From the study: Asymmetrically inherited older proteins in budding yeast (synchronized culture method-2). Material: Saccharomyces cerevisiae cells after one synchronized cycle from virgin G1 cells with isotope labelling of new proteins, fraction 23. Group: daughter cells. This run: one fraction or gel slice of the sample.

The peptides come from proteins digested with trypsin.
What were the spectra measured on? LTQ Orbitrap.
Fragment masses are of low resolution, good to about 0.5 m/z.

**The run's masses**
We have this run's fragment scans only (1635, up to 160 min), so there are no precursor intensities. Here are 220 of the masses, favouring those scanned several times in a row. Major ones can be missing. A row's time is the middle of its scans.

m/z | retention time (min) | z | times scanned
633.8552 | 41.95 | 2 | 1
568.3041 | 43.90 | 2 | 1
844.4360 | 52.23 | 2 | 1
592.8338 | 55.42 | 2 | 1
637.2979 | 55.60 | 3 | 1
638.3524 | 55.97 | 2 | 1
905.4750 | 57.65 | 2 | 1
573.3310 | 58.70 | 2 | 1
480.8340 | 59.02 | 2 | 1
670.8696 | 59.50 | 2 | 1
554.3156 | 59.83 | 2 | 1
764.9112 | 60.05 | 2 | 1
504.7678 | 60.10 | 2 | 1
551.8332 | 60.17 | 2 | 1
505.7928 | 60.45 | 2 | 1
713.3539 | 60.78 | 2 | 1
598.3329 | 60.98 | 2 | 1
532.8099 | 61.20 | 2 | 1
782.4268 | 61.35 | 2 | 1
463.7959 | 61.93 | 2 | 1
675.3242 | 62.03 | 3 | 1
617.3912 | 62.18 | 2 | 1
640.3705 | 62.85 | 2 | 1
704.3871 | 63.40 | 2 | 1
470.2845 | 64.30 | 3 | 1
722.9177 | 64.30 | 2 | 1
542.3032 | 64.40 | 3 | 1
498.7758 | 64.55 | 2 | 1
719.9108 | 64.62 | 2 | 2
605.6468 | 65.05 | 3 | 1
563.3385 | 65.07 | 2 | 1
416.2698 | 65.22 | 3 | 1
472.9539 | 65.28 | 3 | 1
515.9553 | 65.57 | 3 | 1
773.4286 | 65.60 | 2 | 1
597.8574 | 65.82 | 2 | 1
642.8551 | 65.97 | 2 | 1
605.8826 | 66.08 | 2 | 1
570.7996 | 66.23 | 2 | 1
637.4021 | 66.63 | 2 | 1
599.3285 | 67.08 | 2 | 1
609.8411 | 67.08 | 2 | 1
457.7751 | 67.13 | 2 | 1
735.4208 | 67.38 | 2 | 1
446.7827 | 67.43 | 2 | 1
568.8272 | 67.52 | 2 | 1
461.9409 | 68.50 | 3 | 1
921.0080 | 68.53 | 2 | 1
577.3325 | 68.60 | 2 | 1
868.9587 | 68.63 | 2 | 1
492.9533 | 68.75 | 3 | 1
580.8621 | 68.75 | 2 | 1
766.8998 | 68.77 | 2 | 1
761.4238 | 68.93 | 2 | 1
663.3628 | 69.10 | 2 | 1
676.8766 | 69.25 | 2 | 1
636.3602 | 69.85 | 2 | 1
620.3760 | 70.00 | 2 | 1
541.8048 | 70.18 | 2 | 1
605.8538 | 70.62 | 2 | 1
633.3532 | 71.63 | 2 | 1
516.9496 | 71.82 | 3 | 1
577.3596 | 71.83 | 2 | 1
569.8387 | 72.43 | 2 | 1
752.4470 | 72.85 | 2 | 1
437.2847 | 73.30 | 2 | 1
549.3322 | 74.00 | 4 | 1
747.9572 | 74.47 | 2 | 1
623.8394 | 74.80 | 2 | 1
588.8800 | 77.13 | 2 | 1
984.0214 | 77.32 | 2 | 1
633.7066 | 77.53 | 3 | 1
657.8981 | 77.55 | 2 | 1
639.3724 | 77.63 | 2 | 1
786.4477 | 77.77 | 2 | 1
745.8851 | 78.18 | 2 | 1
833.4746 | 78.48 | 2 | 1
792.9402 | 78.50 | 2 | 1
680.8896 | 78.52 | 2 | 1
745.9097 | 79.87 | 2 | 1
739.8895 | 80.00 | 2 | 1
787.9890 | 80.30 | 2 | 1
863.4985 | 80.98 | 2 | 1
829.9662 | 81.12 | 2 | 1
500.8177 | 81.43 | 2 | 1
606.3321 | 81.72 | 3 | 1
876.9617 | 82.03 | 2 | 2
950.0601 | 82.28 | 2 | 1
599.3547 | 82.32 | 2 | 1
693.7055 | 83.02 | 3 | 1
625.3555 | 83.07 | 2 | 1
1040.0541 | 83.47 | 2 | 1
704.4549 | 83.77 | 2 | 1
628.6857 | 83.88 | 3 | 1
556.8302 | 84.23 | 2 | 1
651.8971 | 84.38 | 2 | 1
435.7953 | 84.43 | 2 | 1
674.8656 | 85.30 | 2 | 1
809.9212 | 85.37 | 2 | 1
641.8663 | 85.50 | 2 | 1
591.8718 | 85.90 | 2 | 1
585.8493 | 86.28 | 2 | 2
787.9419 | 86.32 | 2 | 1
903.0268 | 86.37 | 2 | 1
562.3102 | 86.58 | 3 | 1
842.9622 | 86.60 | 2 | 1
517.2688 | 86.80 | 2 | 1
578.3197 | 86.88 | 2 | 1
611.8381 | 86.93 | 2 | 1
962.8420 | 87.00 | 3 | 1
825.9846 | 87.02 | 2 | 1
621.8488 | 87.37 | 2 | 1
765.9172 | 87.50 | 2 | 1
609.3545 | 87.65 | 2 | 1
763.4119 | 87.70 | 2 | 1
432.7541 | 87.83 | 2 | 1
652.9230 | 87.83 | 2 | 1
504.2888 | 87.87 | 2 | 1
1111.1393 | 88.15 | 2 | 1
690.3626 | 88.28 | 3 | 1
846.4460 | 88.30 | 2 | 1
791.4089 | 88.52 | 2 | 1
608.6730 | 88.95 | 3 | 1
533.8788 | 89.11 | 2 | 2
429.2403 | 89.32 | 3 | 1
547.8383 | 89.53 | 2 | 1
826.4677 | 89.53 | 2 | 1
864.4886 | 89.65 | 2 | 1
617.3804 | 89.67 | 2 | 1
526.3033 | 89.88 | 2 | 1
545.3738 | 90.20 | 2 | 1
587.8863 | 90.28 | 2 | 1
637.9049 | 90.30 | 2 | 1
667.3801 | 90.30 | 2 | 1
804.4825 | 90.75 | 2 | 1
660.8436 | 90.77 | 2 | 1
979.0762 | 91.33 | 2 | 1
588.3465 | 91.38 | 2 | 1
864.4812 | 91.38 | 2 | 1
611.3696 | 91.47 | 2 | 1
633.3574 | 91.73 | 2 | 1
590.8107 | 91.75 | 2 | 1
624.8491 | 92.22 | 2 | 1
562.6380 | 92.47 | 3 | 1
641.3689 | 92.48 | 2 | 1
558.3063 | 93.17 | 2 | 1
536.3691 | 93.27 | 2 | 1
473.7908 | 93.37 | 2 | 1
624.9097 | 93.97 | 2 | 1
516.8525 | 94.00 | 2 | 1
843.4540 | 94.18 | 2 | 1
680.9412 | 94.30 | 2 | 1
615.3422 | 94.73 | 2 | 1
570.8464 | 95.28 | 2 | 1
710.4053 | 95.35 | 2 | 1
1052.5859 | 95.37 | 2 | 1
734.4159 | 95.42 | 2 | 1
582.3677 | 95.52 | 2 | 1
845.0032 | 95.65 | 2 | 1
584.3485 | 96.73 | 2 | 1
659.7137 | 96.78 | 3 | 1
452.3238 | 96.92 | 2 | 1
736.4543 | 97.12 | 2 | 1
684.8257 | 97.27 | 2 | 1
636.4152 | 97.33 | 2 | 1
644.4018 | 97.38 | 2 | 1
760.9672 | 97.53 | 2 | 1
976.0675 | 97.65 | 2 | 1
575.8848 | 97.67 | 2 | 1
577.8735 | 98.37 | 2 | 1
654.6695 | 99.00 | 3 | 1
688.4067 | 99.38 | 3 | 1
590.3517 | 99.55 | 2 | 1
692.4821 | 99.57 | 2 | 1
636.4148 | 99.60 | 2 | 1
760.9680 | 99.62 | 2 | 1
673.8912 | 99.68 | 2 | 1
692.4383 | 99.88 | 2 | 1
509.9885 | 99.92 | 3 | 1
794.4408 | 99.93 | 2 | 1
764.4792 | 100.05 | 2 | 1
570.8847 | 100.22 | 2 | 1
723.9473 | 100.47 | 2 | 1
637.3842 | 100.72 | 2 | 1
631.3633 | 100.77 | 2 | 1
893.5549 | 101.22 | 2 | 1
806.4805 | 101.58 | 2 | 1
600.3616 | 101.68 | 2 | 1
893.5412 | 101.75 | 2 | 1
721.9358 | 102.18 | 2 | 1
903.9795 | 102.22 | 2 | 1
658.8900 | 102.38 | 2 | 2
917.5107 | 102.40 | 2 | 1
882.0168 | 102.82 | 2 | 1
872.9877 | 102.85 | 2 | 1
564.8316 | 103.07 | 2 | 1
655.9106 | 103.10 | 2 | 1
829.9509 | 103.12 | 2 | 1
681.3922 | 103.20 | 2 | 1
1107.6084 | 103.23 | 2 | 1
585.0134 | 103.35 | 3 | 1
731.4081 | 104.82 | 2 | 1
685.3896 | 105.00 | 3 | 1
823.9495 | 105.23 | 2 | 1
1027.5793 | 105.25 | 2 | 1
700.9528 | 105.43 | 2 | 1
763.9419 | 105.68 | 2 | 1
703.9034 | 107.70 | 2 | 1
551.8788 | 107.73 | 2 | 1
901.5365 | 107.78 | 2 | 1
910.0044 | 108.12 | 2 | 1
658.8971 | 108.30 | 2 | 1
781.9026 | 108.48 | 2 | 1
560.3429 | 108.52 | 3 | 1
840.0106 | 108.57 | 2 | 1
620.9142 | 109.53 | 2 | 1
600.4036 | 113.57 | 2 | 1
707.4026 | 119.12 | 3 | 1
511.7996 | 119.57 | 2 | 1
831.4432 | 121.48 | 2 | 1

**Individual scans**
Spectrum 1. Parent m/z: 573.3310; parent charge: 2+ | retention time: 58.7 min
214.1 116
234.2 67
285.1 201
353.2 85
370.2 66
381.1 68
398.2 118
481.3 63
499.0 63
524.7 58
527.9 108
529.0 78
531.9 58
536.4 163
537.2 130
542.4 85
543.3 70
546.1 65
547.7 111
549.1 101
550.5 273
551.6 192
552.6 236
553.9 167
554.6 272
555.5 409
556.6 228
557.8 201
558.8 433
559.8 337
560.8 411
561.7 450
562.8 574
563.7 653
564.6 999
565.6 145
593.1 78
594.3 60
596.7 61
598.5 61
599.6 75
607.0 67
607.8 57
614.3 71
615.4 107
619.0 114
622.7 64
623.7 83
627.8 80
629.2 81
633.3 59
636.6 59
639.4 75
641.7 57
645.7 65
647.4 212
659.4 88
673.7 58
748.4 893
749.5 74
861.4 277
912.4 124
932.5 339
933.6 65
Suggested sequence: VNAITSQVVSK
Estimated probability: 99%
From: DNA-directed RNA polymerase I subunit RPA190 (RPA190, P10964)
Peak labels:
b2	214.1
y2	234.2
b3	285.1
a4	370.2
b4-NH3	381.1
b4	398.2
b5-H2O	481.3
prec-H2O^2	564.6
y6	647.4
y7	748.4
y7 isotope	749.5
y8	861.4
b9	912.4
y9	932.5
y9 isotope	933.6

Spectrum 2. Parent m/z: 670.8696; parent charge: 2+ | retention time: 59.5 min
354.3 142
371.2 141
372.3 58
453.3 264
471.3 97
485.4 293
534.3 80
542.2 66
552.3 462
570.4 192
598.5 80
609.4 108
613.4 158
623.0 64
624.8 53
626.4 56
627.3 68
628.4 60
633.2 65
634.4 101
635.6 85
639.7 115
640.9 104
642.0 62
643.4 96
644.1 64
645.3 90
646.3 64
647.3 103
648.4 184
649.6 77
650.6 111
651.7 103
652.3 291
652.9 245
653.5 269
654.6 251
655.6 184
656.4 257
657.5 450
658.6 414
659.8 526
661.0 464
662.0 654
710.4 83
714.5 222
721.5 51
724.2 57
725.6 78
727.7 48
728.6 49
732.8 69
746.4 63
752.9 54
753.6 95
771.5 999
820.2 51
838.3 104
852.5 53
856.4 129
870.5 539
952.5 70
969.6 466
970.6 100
Suggested sequence: GTGGVVVGTQNPVR
Estimated probability: 99%
From: Endonuclease NBR9 (NBR9, Q08954)
Peak labels:
y3-NH3 or b5-H2O	354.3
y3	371.2
b5	372.3
b6-H2O	453.3
b6	471.3
y4	485.4
b7-H2O	552.3
b7	570.4
b8-H2O	609.4
y5	613.4
b8	627.3
prec-H2O^2	662.0
b9-H2O	710.4
y6	714.5
y7	771.5
y8-H2O	852.5
b10	856.4
y8	870.5
y9	969.6

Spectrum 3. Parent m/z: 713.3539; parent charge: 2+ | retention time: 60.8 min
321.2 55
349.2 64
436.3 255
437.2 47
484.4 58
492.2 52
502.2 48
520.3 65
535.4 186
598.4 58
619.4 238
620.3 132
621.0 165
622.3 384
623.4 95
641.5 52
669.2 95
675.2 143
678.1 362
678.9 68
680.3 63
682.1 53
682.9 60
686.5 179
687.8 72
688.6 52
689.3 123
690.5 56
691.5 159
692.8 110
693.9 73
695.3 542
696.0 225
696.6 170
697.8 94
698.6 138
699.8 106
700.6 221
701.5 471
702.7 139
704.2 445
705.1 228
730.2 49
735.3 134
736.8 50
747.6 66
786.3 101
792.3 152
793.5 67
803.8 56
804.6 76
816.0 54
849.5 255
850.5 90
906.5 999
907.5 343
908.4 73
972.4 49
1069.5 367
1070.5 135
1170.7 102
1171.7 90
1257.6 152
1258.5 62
Suggested sequence: APSTYGGGLSVSSSR
Estimated probability: 99%
From: Keratin, type I cytoskeletal 14 (KRT14, P02533, Homo sapiens) (or a close relative), a common contaminant
Peak labels:
y3	349.2
y4	436.3
y4 isotope	437.2
a5	492.2
b5-H2O	502.2
b5	520.3
y5	535.4
y6	622.3
y6 isotope	623.4
y14^2	678.1
prec-H2O^2	704.2
y8	792.3
y8 isotope	793.5
b9	804.6
y9	849.5
y9 isotope	850.5
y10	906.5
y10 isotope	907.5
y11	1069.5
y11 isotope	1070.5
y12	1170.7
y12 isotope	1171.7
y13	1257.6
y13 isotope	1258.5

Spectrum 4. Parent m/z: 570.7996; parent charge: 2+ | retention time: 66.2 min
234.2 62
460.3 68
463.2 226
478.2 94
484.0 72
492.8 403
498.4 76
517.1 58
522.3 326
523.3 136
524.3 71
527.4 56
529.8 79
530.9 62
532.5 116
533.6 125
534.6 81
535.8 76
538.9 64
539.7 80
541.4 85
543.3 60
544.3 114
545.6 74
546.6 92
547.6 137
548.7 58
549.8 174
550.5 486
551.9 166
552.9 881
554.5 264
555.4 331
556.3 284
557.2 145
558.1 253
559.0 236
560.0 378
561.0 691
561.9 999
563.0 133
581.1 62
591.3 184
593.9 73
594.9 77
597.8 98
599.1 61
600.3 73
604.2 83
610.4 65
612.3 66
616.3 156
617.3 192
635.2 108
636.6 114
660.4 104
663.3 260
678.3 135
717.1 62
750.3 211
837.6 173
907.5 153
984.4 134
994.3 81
Suggested sequence: GVFSSISTQSK
Estimated probability: 99%
From: mRNA export factor MEX67 (MEX67, Q99257)
Peak labels:
y2	234.2
b5-H2O	460.3
y4	463.2
b5	478.2
y9^2	492.8
y5	550.5
prec-H2O^2	561.9
b6	591.3
b7-H2O	660.4
y6	663.3
b7	678.3
y7	750.3
y8	837.6
b9	907.5
y9	984.4
b10	994.3

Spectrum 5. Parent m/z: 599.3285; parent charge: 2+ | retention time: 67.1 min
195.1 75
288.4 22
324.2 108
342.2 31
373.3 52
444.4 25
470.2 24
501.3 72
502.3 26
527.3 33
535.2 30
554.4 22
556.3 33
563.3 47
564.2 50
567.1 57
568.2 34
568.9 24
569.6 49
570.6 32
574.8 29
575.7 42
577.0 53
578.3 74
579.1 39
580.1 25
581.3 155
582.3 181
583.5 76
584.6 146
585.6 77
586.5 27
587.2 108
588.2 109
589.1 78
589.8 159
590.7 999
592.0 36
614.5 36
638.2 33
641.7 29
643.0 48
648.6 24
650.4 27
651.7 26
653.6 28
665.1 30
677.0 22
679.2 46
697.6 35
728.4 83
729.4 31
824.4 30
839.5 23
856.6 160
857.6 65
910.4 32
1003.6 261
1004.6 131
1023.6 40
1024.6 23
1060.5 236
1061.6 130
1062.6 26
Suggested sequence: HGFQNINVLR
Estimated probability: 99%
From: tRNA (guanine-N(7)-)-methyltransferase (TRM8, Q12009)
Peak labels:
b2	195.1
y2	288.4
b3-H2O	324.2
b3	342.2
b4	470.2
y4	501.3
prec-H2O^2	590.7
y5	614.5
y6	728.4
y6 isotope	729.4
y7-NH3	839.5
y7	856.6
y7 isotope	857.6
b8	910.4
y8	1003.6
y8 isotope	1004.6
b9	1023.6
b9 isotope	1024.6
y9	1060.5
y9 isotope	1061.6

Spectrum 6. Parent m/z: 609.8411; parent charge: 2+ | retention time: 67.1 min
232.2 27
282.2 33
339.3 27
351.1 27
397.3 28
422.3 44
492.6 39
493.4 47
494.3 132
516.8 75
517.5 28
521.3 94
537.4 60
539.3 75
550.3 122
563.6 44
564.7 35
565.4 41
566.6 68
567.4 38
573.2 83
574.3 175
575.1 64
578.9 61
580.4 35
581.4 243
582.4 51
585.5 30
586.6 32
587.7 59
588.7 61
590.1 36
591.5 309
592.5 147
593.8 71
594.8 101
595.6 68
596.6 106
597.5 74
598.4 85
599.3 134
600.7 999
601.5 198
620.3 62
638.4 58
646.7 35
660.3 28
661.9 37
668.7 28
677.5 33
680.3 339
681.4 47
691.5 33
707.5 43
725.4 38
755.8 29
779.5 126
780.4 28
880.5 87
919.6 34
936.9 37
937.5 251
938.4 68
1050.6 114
Suggested sequence: APIGTVVSPYSK
Estimated probability: 99%
From: Protein SMY2 (SMY2, P32909)
Peak labels:
b3	282.2
b4	339.3
y3	397.3
b5-H2O	422.3
y4	494.3
b6-H2O	521.3
b6	539.3
y11^2	574.3
y5	581.4
y5 isotope	582.4
prec-H2O^2	600.7
b7-H2O	620.3
b7	638.4
y6	680.3
y6 isotope	681.4
b8-H2O	707.5
b8	725.4
y7	779.5
y7 isotope	780.4
y8	880.5
y9	937.5
y9 isotope	938.4
y10	1050.6

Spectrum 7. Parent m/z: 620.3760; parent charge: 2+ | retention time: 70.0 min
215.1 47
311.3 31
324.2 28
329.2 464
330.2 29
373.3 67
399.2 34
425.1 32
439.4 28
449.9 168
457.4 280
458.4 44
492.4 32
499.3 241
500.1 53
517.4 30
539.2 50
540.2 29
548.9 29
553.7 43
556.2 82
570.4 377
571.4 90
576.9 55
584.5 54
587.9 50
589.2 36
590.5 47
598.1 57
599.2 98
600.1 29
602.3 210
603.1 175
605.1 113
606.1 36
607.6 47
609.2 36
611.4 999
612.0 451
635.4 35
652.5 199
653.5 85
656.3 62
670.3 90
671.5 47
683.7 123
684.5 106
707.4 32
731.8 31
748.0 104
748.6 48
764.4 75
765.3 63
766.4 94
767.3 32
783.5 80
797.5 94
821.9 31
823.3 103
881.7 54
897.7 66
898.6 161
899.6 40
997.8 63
Suggested sequence: EIVTNILKPGR
Estimated probability: 99%
From: FACT complex subunit SPT16 (SPT16, P32558)
Peak labels:
b3-H2O	324.2
y3	329.2
y8^2	449.9
y4	457.4
y4 isotope	458.4
y9^2	499.3
y10^2	556.2
y5	570.4
y5 isotope	571.4
prec-H2O^2	611.4
b6-H2O	652.5
b6-H2O isotope	653.5
b6	670.3
b6 isotope	671.5
y6	683.7
b7-NH3	766.4
b7-NH3 isotope	767.3
b7	783.5
y7	797.5
y8	898.6
y8 isotope	899.6
y9	997.8

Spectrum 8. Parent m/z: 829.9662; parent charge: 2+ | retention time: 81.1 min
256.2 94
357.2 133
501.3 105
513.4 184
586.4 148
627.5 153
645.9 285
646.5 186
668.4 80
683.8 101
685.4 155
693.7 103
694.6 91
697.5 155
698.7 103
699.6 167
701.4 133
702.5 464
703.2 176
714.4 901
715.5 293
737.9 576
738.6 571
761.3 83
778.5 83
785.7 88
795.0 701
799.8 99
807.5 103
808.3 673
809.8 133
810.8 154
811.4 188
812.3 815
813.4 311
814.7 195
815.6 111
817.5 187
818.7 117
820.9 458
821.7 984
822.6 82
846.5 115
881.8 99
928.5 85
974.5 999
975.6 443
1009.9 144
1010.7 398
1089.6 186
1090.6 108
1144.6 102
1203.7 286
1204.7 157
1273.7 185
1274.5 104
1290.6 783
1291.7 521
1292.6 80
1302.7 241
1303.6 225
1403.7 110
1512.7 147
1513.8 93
Suggested sequence: AIAISNDFISNRPIK
Estimated probability: 99%
From: tRNA dimethylallyltransferase (MOD5, P07884)
Peak labels:
b3	256.2
y3	357.2
y4	513.4
y11^2	645.9
b7-NH3	668.4
b7	685.4
y12^2	702.5
y6	714.4
y6 isotope	715.5
y13^2	737.9
prec-H2O^2	820.9
b9-NH3	928.5
y8	974.5
y8 isotope	975.6
y9	1089.6
y9 isotope	1090.6
y10	1203.7
y10 isotope	1204.7
y11-NH3	1273.7
y11-NH3 isotope	1274.5
y11	1290.6
y11 isotope	1291.7
b12	1302.7
b12 isotope	1303.6
y12	1403.7
b14	1512.7
b14 isotope	1513.8

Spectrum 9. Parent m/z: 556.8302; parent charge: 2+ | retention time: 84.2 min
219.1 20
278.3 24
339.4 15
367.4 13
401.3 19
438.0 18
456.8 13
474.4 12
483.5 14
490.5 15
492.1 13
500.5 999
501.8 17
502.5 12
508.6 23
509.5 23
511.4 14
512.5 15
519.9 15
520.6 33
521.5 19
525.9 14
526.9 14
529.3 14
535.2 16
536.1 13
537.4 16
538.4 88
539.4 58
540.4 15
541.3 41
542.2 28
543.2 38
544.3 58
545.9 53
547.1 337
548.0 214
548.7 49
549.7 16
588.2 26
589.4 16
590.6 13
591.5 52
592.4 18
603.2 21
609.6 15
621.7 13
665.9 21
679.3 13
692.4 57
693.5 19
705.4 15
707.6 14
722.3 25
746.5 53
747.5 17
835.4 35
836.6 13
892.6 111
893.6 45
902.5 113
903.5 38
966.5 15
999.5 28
Suggested sequence: IPGVNQLIMK
Estimated probability: 99%
From: Golgi SNAP receptor complex member 1 (GOS1, P38736)
Peak labels:
y2	278.3
y9^2	500.5
b6-H2O	591.5
b6-H2O isotope	592.4
b7	722.3
y6	746.5
y6 isotope	747.5
b8	835.4
b8 isotope	836.6
y8	902.5
y8 isotope	903.5
y9	999.5

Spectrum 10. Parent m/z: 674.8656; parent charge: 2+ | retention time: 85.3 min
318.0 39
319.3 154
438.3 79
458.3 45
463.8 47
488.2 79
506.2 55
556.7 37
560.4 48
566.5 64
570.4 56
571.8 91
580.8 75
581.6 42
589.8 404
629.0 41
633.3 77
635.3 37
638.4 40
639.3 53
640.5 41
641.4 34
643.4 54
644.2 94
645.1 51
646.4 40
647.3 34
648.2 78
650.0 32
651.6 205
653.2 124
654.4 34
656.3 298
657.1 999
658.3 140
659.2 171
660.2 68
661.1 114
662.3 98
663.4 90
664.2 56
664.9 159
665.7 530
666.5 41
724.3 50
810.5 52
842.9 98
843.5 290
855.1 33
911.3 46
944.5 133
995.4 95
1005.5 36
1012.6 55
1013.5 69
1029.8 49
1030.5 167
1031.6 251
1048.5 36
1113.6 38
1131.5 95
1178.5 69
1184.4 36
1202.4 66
Suggested sequence: GIFSTYNQLTAK[Label:13C(6)]
Estimated probability: 99%
From: Endoplasmic reticulum transmembrane protein 1 (YET1, P35723)
Peak labels:
y4	438.3
b5-H2O	488.2
b5	506.2
y5	566.5
y10^2	589.8
y11^2	646.4
prec-H2O^2	665.7
y7	843.5
b8	911.3
y8	944.5
y9-H2O	1013.5
y9	1031.6

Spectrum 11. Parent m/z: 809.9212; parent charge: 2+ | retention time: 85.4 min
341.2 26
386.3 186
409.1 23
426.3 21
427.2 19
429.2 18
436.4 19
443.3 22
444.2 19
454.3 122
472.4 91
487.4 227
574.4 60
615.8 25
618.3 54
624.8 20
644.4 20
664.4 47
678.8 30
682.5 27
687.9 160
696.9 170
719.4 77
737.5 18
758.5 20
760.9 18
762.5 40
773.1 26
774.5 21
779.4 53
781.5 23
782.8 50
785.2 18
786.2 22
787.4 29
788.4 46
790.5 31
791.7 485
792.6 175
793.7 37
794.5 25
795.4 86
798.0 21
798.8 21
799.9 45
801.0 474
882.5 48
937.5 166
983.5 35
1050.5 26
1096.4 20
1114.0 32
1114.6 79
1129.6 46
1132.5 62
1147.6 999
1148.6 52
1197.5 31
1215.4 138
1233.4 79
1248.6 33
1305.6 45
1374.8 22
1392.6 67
Suggested sequence: LLSGTPIMSTMTPNR
Estimated probability: 99%
From: Nucleolar protein NET1 (NET1, P47035)
Peak labels:
y3	386.3
b5-H2O	454.3
b5	472.4
y4	487.4
y10^2	574.4
y5	618.3
b7-H2O	664.4
b7	682.5
y13-H2O^2	687.9
y13^2	696.9
y6	719.4
y7-H2O	788.4
b8-H2O	795.4
prec-H2O^2	801.0
b9-H2O	882.5
y8	937.5
b10-H2O	983.5
y9	1050.5
b11-H2O	1114.6
y10-H2O	1129.6
b11	1132.5
y10	1147.6
y10 isotope	1148.6
b12-H2O	1215.4
y11	1248.6
y12	1305.6
y13-H2O	1374.8
y13	1392.6

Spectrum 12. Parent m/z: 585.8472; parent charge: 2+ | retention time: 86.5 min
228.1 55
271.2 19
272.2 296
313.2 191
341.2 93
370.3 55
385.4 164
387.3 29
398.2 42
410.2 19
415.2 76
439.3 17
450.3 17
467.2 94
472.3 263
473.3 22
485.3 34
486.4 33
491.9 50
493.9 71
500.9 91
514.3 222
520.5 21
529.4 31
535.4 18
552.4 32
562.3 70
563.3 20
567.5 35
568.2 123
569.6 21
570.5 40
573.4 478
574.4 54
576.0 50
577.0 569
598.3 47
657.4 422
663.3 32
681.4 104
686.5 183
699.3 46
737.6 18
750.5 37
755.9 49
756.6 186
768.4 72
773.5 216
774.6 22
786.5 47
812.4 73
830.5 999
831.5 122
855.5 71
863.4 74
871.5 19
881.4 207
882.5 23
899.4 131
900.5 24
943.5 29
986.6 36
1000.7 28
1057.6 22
Suggested sequence: LGGIGSLTSLPR
Estimated probability: 99%
From: Carnitine O-acetyltransferase, mitochondrial (CAT2, P32796)
Peak labels:
b3	228.1
y2	272.2
a4	313.2
b4	341.2
a5	370.3
y3	385.4
y7^2	387.3
b5	398.2
y4	472.3
y4 isotope	473.3
b6	485.3
y10^2	500.9
y11^2	529.4
y5	573.4
y5 isotope	574.4
prec-H2O^2	577.0
b7	598.3
b8-H2O	681.4
y6	686.5
b8	699.3
y7-NH3	756.6
b9-H2O	768.4
y7	773.5
y7 isotope	774.6
b9	786.5
y8-H2O	812.4
y8	830.5
y8 isotope	831.5
y10	1000.7
y11	1057.6

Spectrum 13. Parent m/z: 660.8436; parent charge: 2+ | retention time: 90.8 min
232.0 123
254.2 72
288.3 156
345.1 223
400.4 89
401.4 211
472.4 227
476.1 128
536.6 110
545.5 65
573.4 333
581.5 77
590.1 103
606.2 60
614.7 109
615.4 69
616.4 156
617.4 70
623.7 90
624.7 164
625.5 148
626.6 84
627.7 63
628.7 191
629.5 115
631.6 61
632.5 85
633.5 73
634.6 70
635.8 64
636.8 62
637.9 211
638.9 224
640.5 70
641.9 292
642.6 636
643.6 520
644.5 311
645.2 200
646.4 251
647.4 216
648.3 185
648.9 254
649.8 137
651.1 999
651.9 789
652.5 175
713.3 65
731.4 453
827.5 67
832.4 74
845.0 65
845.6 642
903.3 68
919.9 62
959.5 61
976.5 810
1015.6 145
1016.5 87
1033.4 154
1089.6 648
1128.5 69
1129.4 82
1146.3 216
Suggested sequence: AC[Carbamidomethyl]LMNSATALLR
Estimated probability: 99%
From: Helicase SEN1 (SEN1, Q00416)
Peak labels:
b2	232.0
y2	288.3
b3	345.1
y3	401.4
y4	472.4
b4	476.1
y10^2	545.5
y5	573.4
b5	590.1
y7-H2O	713.3
y7	731.4
y8-H2O	827.5
b8-NH3	832.4
y8	845.6
b9-NH3	903.3
y9-NH3	959.5
y9	976.5
b10-H2O	1015.6
b10	1033.4
y10	1089.6
b11-H2O	1128.5

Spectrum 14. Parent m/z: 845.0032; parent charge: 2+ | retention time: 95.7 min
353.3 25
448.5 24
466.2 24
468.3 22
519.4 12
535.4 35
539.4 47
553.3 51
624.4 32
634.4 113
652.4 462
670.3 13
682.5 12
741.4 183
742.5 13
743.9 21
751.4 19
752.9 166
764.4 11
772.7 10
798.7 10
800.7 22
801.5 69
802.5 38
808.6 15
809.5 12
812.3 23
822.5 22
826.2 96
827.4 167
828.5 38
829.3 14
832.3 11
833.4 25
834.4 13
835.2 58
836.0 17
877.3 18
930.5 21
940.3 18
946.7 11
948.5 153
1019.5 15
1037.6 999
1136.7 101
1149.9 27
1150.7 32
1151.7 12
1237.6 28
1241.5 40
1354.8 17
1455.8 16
Suggested sequence: ALPASLVPQAPPVLTSK
Estimated probability: 99%
From: Ribosomal RNA small subunit methyltransferase NEP1 (EMG1, Q06287)
Peak labels:
b4	353.3
b6-H2O	535.4
b6	553.3
a7	624.4
b7-H2O	634.4
b7	652.4
y7	741.4
y7 isotope	742.5
y15-H2O^2	743.9
y15^2	752.9
y8	812.3
b10-H2O	930.5
b10	948.5
y10	1037.6
y11	1136.7
b14	1354.8

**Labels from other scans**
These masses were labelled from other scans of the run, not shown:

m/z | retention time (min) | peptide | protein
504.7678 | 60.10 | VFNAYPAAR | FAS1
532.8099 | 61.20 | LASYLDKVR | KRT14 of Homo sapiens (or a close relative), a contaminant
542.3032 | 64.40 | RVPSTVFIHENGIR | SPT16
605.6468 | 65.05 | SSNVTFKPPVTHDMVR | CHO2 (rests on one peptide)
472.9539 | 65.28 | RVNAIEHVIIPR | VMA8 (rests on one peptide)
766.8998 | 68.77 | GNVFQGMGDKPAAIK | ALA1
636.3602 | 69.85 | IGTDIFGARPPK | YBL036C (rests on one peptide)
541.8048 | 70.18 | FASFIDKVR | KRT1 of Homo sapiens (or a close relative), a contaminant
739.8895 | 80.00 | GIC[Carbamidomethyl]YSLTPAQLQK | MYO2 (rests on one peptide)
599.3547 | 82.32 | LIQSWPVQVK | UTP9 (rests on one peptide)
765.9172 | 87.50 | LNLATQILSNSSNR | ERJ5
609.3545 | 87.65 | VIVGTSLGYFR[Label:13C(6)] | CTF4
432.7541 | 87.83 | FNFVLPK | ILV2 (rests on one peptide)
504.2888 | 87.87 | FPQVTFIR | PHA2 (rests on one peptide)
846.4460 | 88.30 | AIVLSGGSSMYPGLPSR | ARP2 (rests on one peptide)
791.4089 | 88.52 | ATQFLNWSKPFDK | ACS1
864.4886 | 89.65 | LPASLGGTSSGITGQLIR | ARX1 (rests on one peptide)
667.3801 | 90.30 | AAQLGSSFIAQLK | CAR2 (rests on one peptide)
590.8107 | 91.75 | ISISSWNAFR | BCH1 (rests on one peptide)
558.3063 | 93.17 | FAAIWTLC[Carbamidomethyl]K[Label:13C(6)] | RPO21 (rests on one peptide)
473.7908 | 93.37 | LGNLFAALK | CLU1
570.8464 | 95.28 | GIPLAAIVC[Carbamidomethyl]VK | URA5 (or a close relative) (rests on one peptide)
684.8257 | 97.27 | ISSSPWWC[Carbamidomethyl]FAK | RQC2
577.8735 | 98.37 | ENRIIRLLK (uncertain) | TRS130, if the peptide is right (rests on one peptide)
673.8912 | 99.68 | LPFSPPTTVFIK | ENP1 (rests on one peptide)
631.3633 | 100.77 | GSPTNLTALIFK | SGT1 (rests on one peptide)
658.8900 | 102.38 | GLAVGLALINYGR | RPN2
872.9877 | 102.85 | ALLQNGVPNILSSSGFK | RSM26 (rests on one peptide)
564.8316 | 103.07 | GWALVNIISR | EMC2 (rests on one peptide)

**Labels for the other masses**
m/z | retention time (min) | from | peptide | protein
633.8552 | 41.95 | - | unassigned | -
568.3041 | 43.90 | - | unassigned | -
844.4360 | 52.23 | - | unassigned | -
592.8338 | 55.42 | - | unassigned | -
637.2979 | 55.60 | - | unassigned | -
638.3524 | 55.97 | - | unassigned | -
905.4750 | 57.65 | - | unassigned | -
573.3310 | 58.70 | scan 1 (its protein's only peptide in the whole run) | VNAITSQVVSK | RPA190 (rests on one peptide)
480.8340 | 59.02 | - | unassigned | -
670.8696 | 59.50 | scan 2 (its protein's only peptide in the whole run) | GTGGVVVGTQNPVR | NBR9 (rests on one peptide)
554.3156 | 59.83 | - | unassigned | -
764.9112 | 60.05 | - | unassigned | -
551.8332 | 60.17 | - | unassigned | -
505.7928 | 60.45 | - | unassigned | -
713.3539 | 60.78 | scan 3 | APSTYGGGLSVSSSR | KRT14 of Homo sapiens (or a close relative), a contaminant
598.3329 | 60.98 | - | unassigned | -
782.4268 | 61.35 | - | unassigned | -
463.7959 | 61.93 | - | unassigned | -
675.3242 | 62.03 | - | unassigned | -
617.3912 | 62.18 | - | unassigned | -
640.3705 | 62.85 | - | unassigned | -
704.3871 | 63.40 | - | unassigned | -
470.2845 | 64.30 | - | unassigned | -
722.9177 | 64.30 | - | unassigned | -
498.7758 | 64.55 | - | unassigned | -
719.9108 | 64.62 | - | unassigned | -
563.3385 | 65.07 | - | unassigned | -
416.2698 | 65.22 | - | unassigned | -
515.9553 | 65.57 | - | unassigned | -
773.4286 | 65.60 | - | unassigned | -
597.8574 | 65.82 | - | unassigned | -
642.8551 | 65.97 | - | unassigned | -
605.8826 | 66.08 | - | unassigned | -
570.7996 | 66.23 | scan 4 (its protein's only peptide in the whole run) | GVFSSISTQSK | MEX67 (rests on one peptide)
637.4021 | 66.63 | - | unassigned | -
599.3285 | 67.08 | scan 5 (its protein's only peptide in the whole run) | HGFQNINVLR | TRM8 (rests on one peptide)
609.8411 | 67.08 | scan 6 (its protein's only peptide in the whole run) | APIGTVVSPYSK | SMY2 (rests on one peptide)
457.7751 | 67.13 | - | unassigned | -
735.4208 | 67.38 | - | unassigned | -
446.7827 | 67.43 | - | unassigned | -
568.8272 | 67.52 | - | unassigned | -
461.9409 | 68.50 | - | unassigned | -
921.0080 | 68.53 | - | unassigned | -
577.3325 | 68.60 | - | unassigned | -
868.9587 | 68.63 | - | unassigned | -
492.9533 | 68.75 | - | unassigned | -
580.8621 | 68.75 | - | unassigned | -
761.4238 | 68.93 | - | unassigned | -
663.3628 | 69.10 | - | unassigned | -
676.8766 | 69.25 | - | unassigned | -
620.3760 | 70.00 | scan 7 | EIVTNILKPGR | SPT16
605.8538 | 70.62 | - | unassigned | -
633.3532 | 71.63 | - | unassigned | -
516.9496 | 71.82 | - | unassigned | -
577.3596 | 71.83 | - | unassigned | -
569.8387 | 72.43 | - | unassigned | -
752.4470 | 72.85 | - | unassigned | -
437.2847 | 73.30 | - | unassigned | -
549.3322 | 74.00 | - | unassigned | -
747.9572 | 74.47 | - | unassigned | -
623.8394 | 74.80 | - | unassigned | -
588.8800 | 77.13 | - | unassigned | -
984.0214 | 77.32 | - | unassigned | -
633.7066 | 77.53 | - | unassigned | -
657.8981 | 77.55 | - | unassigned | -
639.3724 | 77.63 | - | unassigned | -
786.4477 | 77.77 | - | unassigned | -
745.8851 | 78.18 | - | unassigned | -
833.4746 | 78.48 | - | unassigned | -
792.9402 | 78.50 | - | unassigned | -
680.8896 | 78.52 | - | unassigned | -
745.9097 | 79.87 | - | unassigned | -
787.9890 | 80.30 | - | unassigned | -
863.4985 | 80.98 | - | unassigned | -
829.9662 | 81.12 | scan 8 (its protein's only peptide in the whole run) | AIAISNDFISNRPIK | MOD5 (rests on one peptide)
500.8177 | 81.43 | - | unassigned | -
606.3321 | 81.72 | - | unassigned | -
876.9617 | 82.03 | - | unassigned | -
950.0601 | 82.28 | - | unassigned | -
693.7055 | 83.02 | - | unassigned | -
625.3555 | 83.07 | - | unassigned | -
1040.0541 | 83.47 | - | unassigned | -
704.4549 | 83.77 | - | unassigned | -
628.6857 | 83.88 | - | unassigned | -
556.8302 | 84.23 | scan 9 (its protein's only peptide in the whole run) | IPGVNQLIMK | GOS1 (rests on one peptide)
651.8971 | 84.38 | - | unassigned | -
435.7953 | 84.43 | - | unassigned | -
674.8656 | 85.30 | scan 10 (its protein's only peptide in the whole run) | GIFSTYNQLTAK[Label:13C(6)] | YET1 (rests on one peptide)
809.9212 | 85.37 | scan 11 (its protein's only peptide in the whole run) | LLSGTPIMSTMTPNR | NET1 (rests on one peptide)
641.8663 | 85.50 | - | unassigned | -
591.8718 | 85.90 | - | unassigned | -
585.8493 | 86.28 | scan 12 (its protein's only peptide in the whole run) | LGGIGSLTSLPR | CAT2 (rests on one peptide)
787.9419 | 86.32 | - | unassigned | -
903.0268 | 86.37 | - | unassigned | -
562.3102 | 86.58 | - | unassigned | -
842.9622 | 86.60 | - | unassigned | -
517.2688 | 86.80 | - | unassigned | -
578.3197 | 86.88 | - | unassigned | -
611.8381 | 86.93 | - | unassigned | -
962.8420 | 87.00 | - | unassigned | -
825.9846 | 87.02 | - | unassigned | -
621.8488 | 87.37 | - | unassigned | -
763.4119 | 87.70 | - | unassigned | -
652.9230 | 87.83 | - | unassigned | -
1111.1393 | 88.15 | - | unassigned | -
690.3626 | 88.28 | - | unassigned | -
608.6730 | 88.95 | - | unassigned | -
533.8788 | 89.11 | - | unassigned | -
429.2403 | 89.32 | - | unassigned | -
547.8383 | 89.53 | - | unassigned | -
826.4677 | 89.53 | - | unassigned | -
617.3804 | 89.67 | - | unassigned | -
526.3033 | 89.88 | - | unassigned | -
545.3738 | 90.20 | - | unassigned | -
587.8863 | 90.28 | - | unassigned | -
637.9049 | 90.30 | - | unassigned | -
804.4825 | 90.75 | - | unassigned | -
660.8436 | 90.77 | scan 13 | AC[Carbamidomethyl]LMNSATALLR | SEN1
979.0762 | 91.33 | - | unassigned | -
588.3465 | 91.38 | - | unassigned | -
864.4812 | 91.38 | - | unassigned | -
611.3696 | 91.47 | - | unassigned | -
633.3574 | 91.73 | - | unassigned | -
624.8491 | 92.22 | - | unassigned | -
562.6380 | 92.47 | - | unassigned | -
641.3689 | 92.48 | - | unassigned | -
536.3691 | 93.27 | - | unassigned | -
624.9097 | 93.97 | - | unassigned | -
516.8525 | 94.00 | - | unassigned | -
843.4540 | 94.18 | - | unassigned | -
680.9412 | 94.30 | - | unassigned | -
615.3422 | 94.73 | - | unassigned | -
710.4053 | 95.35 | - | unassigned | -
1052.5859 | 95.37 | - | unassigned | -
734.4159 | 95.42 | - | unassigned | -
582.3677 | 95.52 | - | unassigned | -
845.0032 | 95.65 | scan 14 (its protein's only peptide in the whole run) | ALPASLVPQAPPVLTSK | EMG1 (rests on one peptide)
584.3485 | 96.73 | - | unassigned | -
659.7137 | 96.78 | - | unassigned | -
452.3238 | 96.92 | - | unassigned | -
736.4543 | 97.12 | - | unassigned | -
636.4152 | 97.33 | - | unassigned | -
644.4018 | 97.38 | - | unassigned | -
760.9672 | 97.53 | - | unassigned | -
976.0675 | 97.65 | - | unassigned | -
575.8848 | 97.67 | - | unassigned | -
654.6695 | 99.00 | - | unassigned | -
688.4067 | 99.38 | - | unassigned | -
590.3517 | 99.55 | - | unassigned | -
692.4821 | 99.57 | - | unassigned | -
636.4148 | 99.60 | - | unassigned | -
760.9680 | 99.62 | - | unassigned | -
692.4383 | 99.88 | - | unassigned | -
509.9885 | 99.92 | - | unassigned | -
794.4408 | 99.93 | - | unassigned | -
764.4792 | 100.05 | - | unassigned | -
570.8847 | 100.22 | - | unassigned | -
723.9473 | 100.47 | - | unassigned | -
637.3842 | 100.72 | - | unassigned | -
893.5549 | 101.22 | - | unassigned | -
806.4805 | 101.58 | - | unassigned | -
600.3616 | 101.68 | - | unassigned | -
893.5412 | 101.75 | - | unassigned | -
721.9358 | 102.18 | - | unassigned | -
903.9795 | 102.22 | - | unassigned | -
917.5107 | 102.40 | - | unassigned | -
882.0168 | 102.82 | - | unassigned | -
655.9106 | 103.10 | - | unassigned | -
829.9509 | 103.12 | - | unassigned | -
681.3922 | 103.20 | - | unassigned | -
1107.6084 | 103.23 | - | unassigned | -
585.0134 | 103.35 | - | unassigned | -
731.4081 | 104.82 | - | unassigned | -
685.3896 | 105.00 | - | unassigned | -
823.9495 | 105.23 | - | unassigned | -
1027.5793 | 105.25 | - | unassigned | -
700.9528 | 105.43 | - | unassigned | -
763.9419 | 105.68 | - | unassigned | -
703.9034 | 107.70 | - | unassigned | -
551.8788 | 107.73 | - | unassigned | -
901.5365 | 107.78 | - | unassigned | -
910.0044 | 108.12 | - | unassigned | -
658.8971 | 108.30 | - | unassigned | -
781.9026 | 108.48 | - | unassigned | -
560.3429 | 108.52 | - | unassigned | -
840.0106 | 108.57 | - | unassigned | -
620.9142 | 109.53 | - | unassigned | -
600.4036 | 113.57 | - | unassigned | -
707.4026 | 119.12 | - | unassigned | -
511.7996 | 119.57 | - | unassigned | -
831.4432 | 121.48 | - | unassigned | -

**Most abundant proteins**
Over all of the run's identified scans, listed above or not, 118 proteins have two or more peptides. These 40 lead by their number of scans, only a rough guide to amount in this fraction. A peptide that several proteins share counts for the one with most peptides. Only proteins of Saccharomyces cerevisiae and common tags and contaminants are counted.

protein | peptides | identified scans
Glyceraldehyde-3-phosphate dehydrogenase 1 (TDH1, P00360) | 3 | 44
Enolase 2 (ENO2, P00925) | 2 | 22
Magnesium-activated aldehyde dehydrogenase, cytosolic (ALD6, P54115) | 2 | 14
Large ribosomal subunit protein uL4A (RPL4A, P10664) (or a close relative) | 2 | 9
Keratin, type II cytoskeletal 1 (KRT1, P04264, Homo sapiens), a common contaminant | 7 | 7
Acetyl-CoA carboxylase (ACC1, Q00955) | 6 | 7
Putative proline--tRNA ligase YHR020W (YHR020W, P38708) | 5 | 7
Fatty acid synthase subunit alpha (FAS2, P19097) | 6 | 6
Multifunctional protein URA2 (URA2, P07259) | 5 | 5
ATP-dependent RNA helicase DED1 (DED1, P06634) | 4 | 5
Mannose-1-phosphate guanyltransferase (PSA1, P41940) | 4 | 5
Small ribosomal subunit protein eS17B (RPS17B, P14127) (or a close relative) | 3 | 5
Large ribosomal subunit protein uL11A (RPL12A, P0CX53) | 3 | 5
Threonine dehydratase, mitochondrial (ILV1, P00927) | 2 | 5
eIF-2-alpha kinase activator GCN1 (GCN1, P33892) | 4 | 4
5-methyltetrahydropteroyltriglutamate--homocysteine methyltransferase (MET6, P05694) | 4 | 4
Potassium-activated aldehyde dehydrogenase, mitochondrial (ALD4, P46367) | 4 | 4
Fatty acid synthase subunit beta (FAS1, P07149) | 4 | 4
Malate dehydrogenase, mitochondrial (MDH1, P17505) | 3 | 4
Cystathionine beta-synthase (CYS4, P32582) | 2 | 4
Small ribosomal subunit protein uS13A (RPS18A, P0CX55) | 2 | 4
Import motor subunit, mitochondrial (SSC1, P0CS90) | 2 | 4
Keratin, type I cytoskeletal 10 (KRT10, P13645, Homo sapiens), a common contaminant | 2 | 4
Nucleolar protein 56 (NOP56, Q12460) | 3 | 3
Small ribosomal subunit protein uS2B (RPS0B, P46654) (or a close relative) | 3 | 3
Midasin (MDN1, Q12019) | 3 | 3
Heat shock protein 104 (HSP104, P31539) | 3 | 3
Proteasome component ECM29 (ECM29, P38737) | 3 | 3
FACT complex subunit SPT16 (SPT16, P32558) | 3 | 3
T-complex protein 1 subunit theta (CCT8, P47079) | 3 | 3
Dihydroxy-acid dehydratase, mitochondrial (ILV3, P39522) | 3 | 3
Mitochondrial phosphate carrier protein (MIR1, P23641) | 3 | 3
NADPH--cytochrome P450 reductase (NCP1, P16603) | 3 | 3
Eukaryotic translation initiation factor 2 subunit gamma (GCD11, P32481) | 3 | 3
Cell division control protein 48 (CDC48, P25694) | 3 | 3
Low specificity L-threonine aldolase (GLY1, P37303) | 3 | 3
Pyruvate decarboxylase isozyme 1 (PDC1, P06169) | 3 | 3
Succinate--CoA ligase [ADP-forming] subunit alpha, mitochondrial (LSC1, P53598) | 3 | 3
Keratin, type II cytoskeletal 6B (KRT6B, P04259, Homo sapiens), a common contaminant | 3 | 3
ATP-dependent RNA helicase DHH1 (DHH1, P39517) | 2 | 3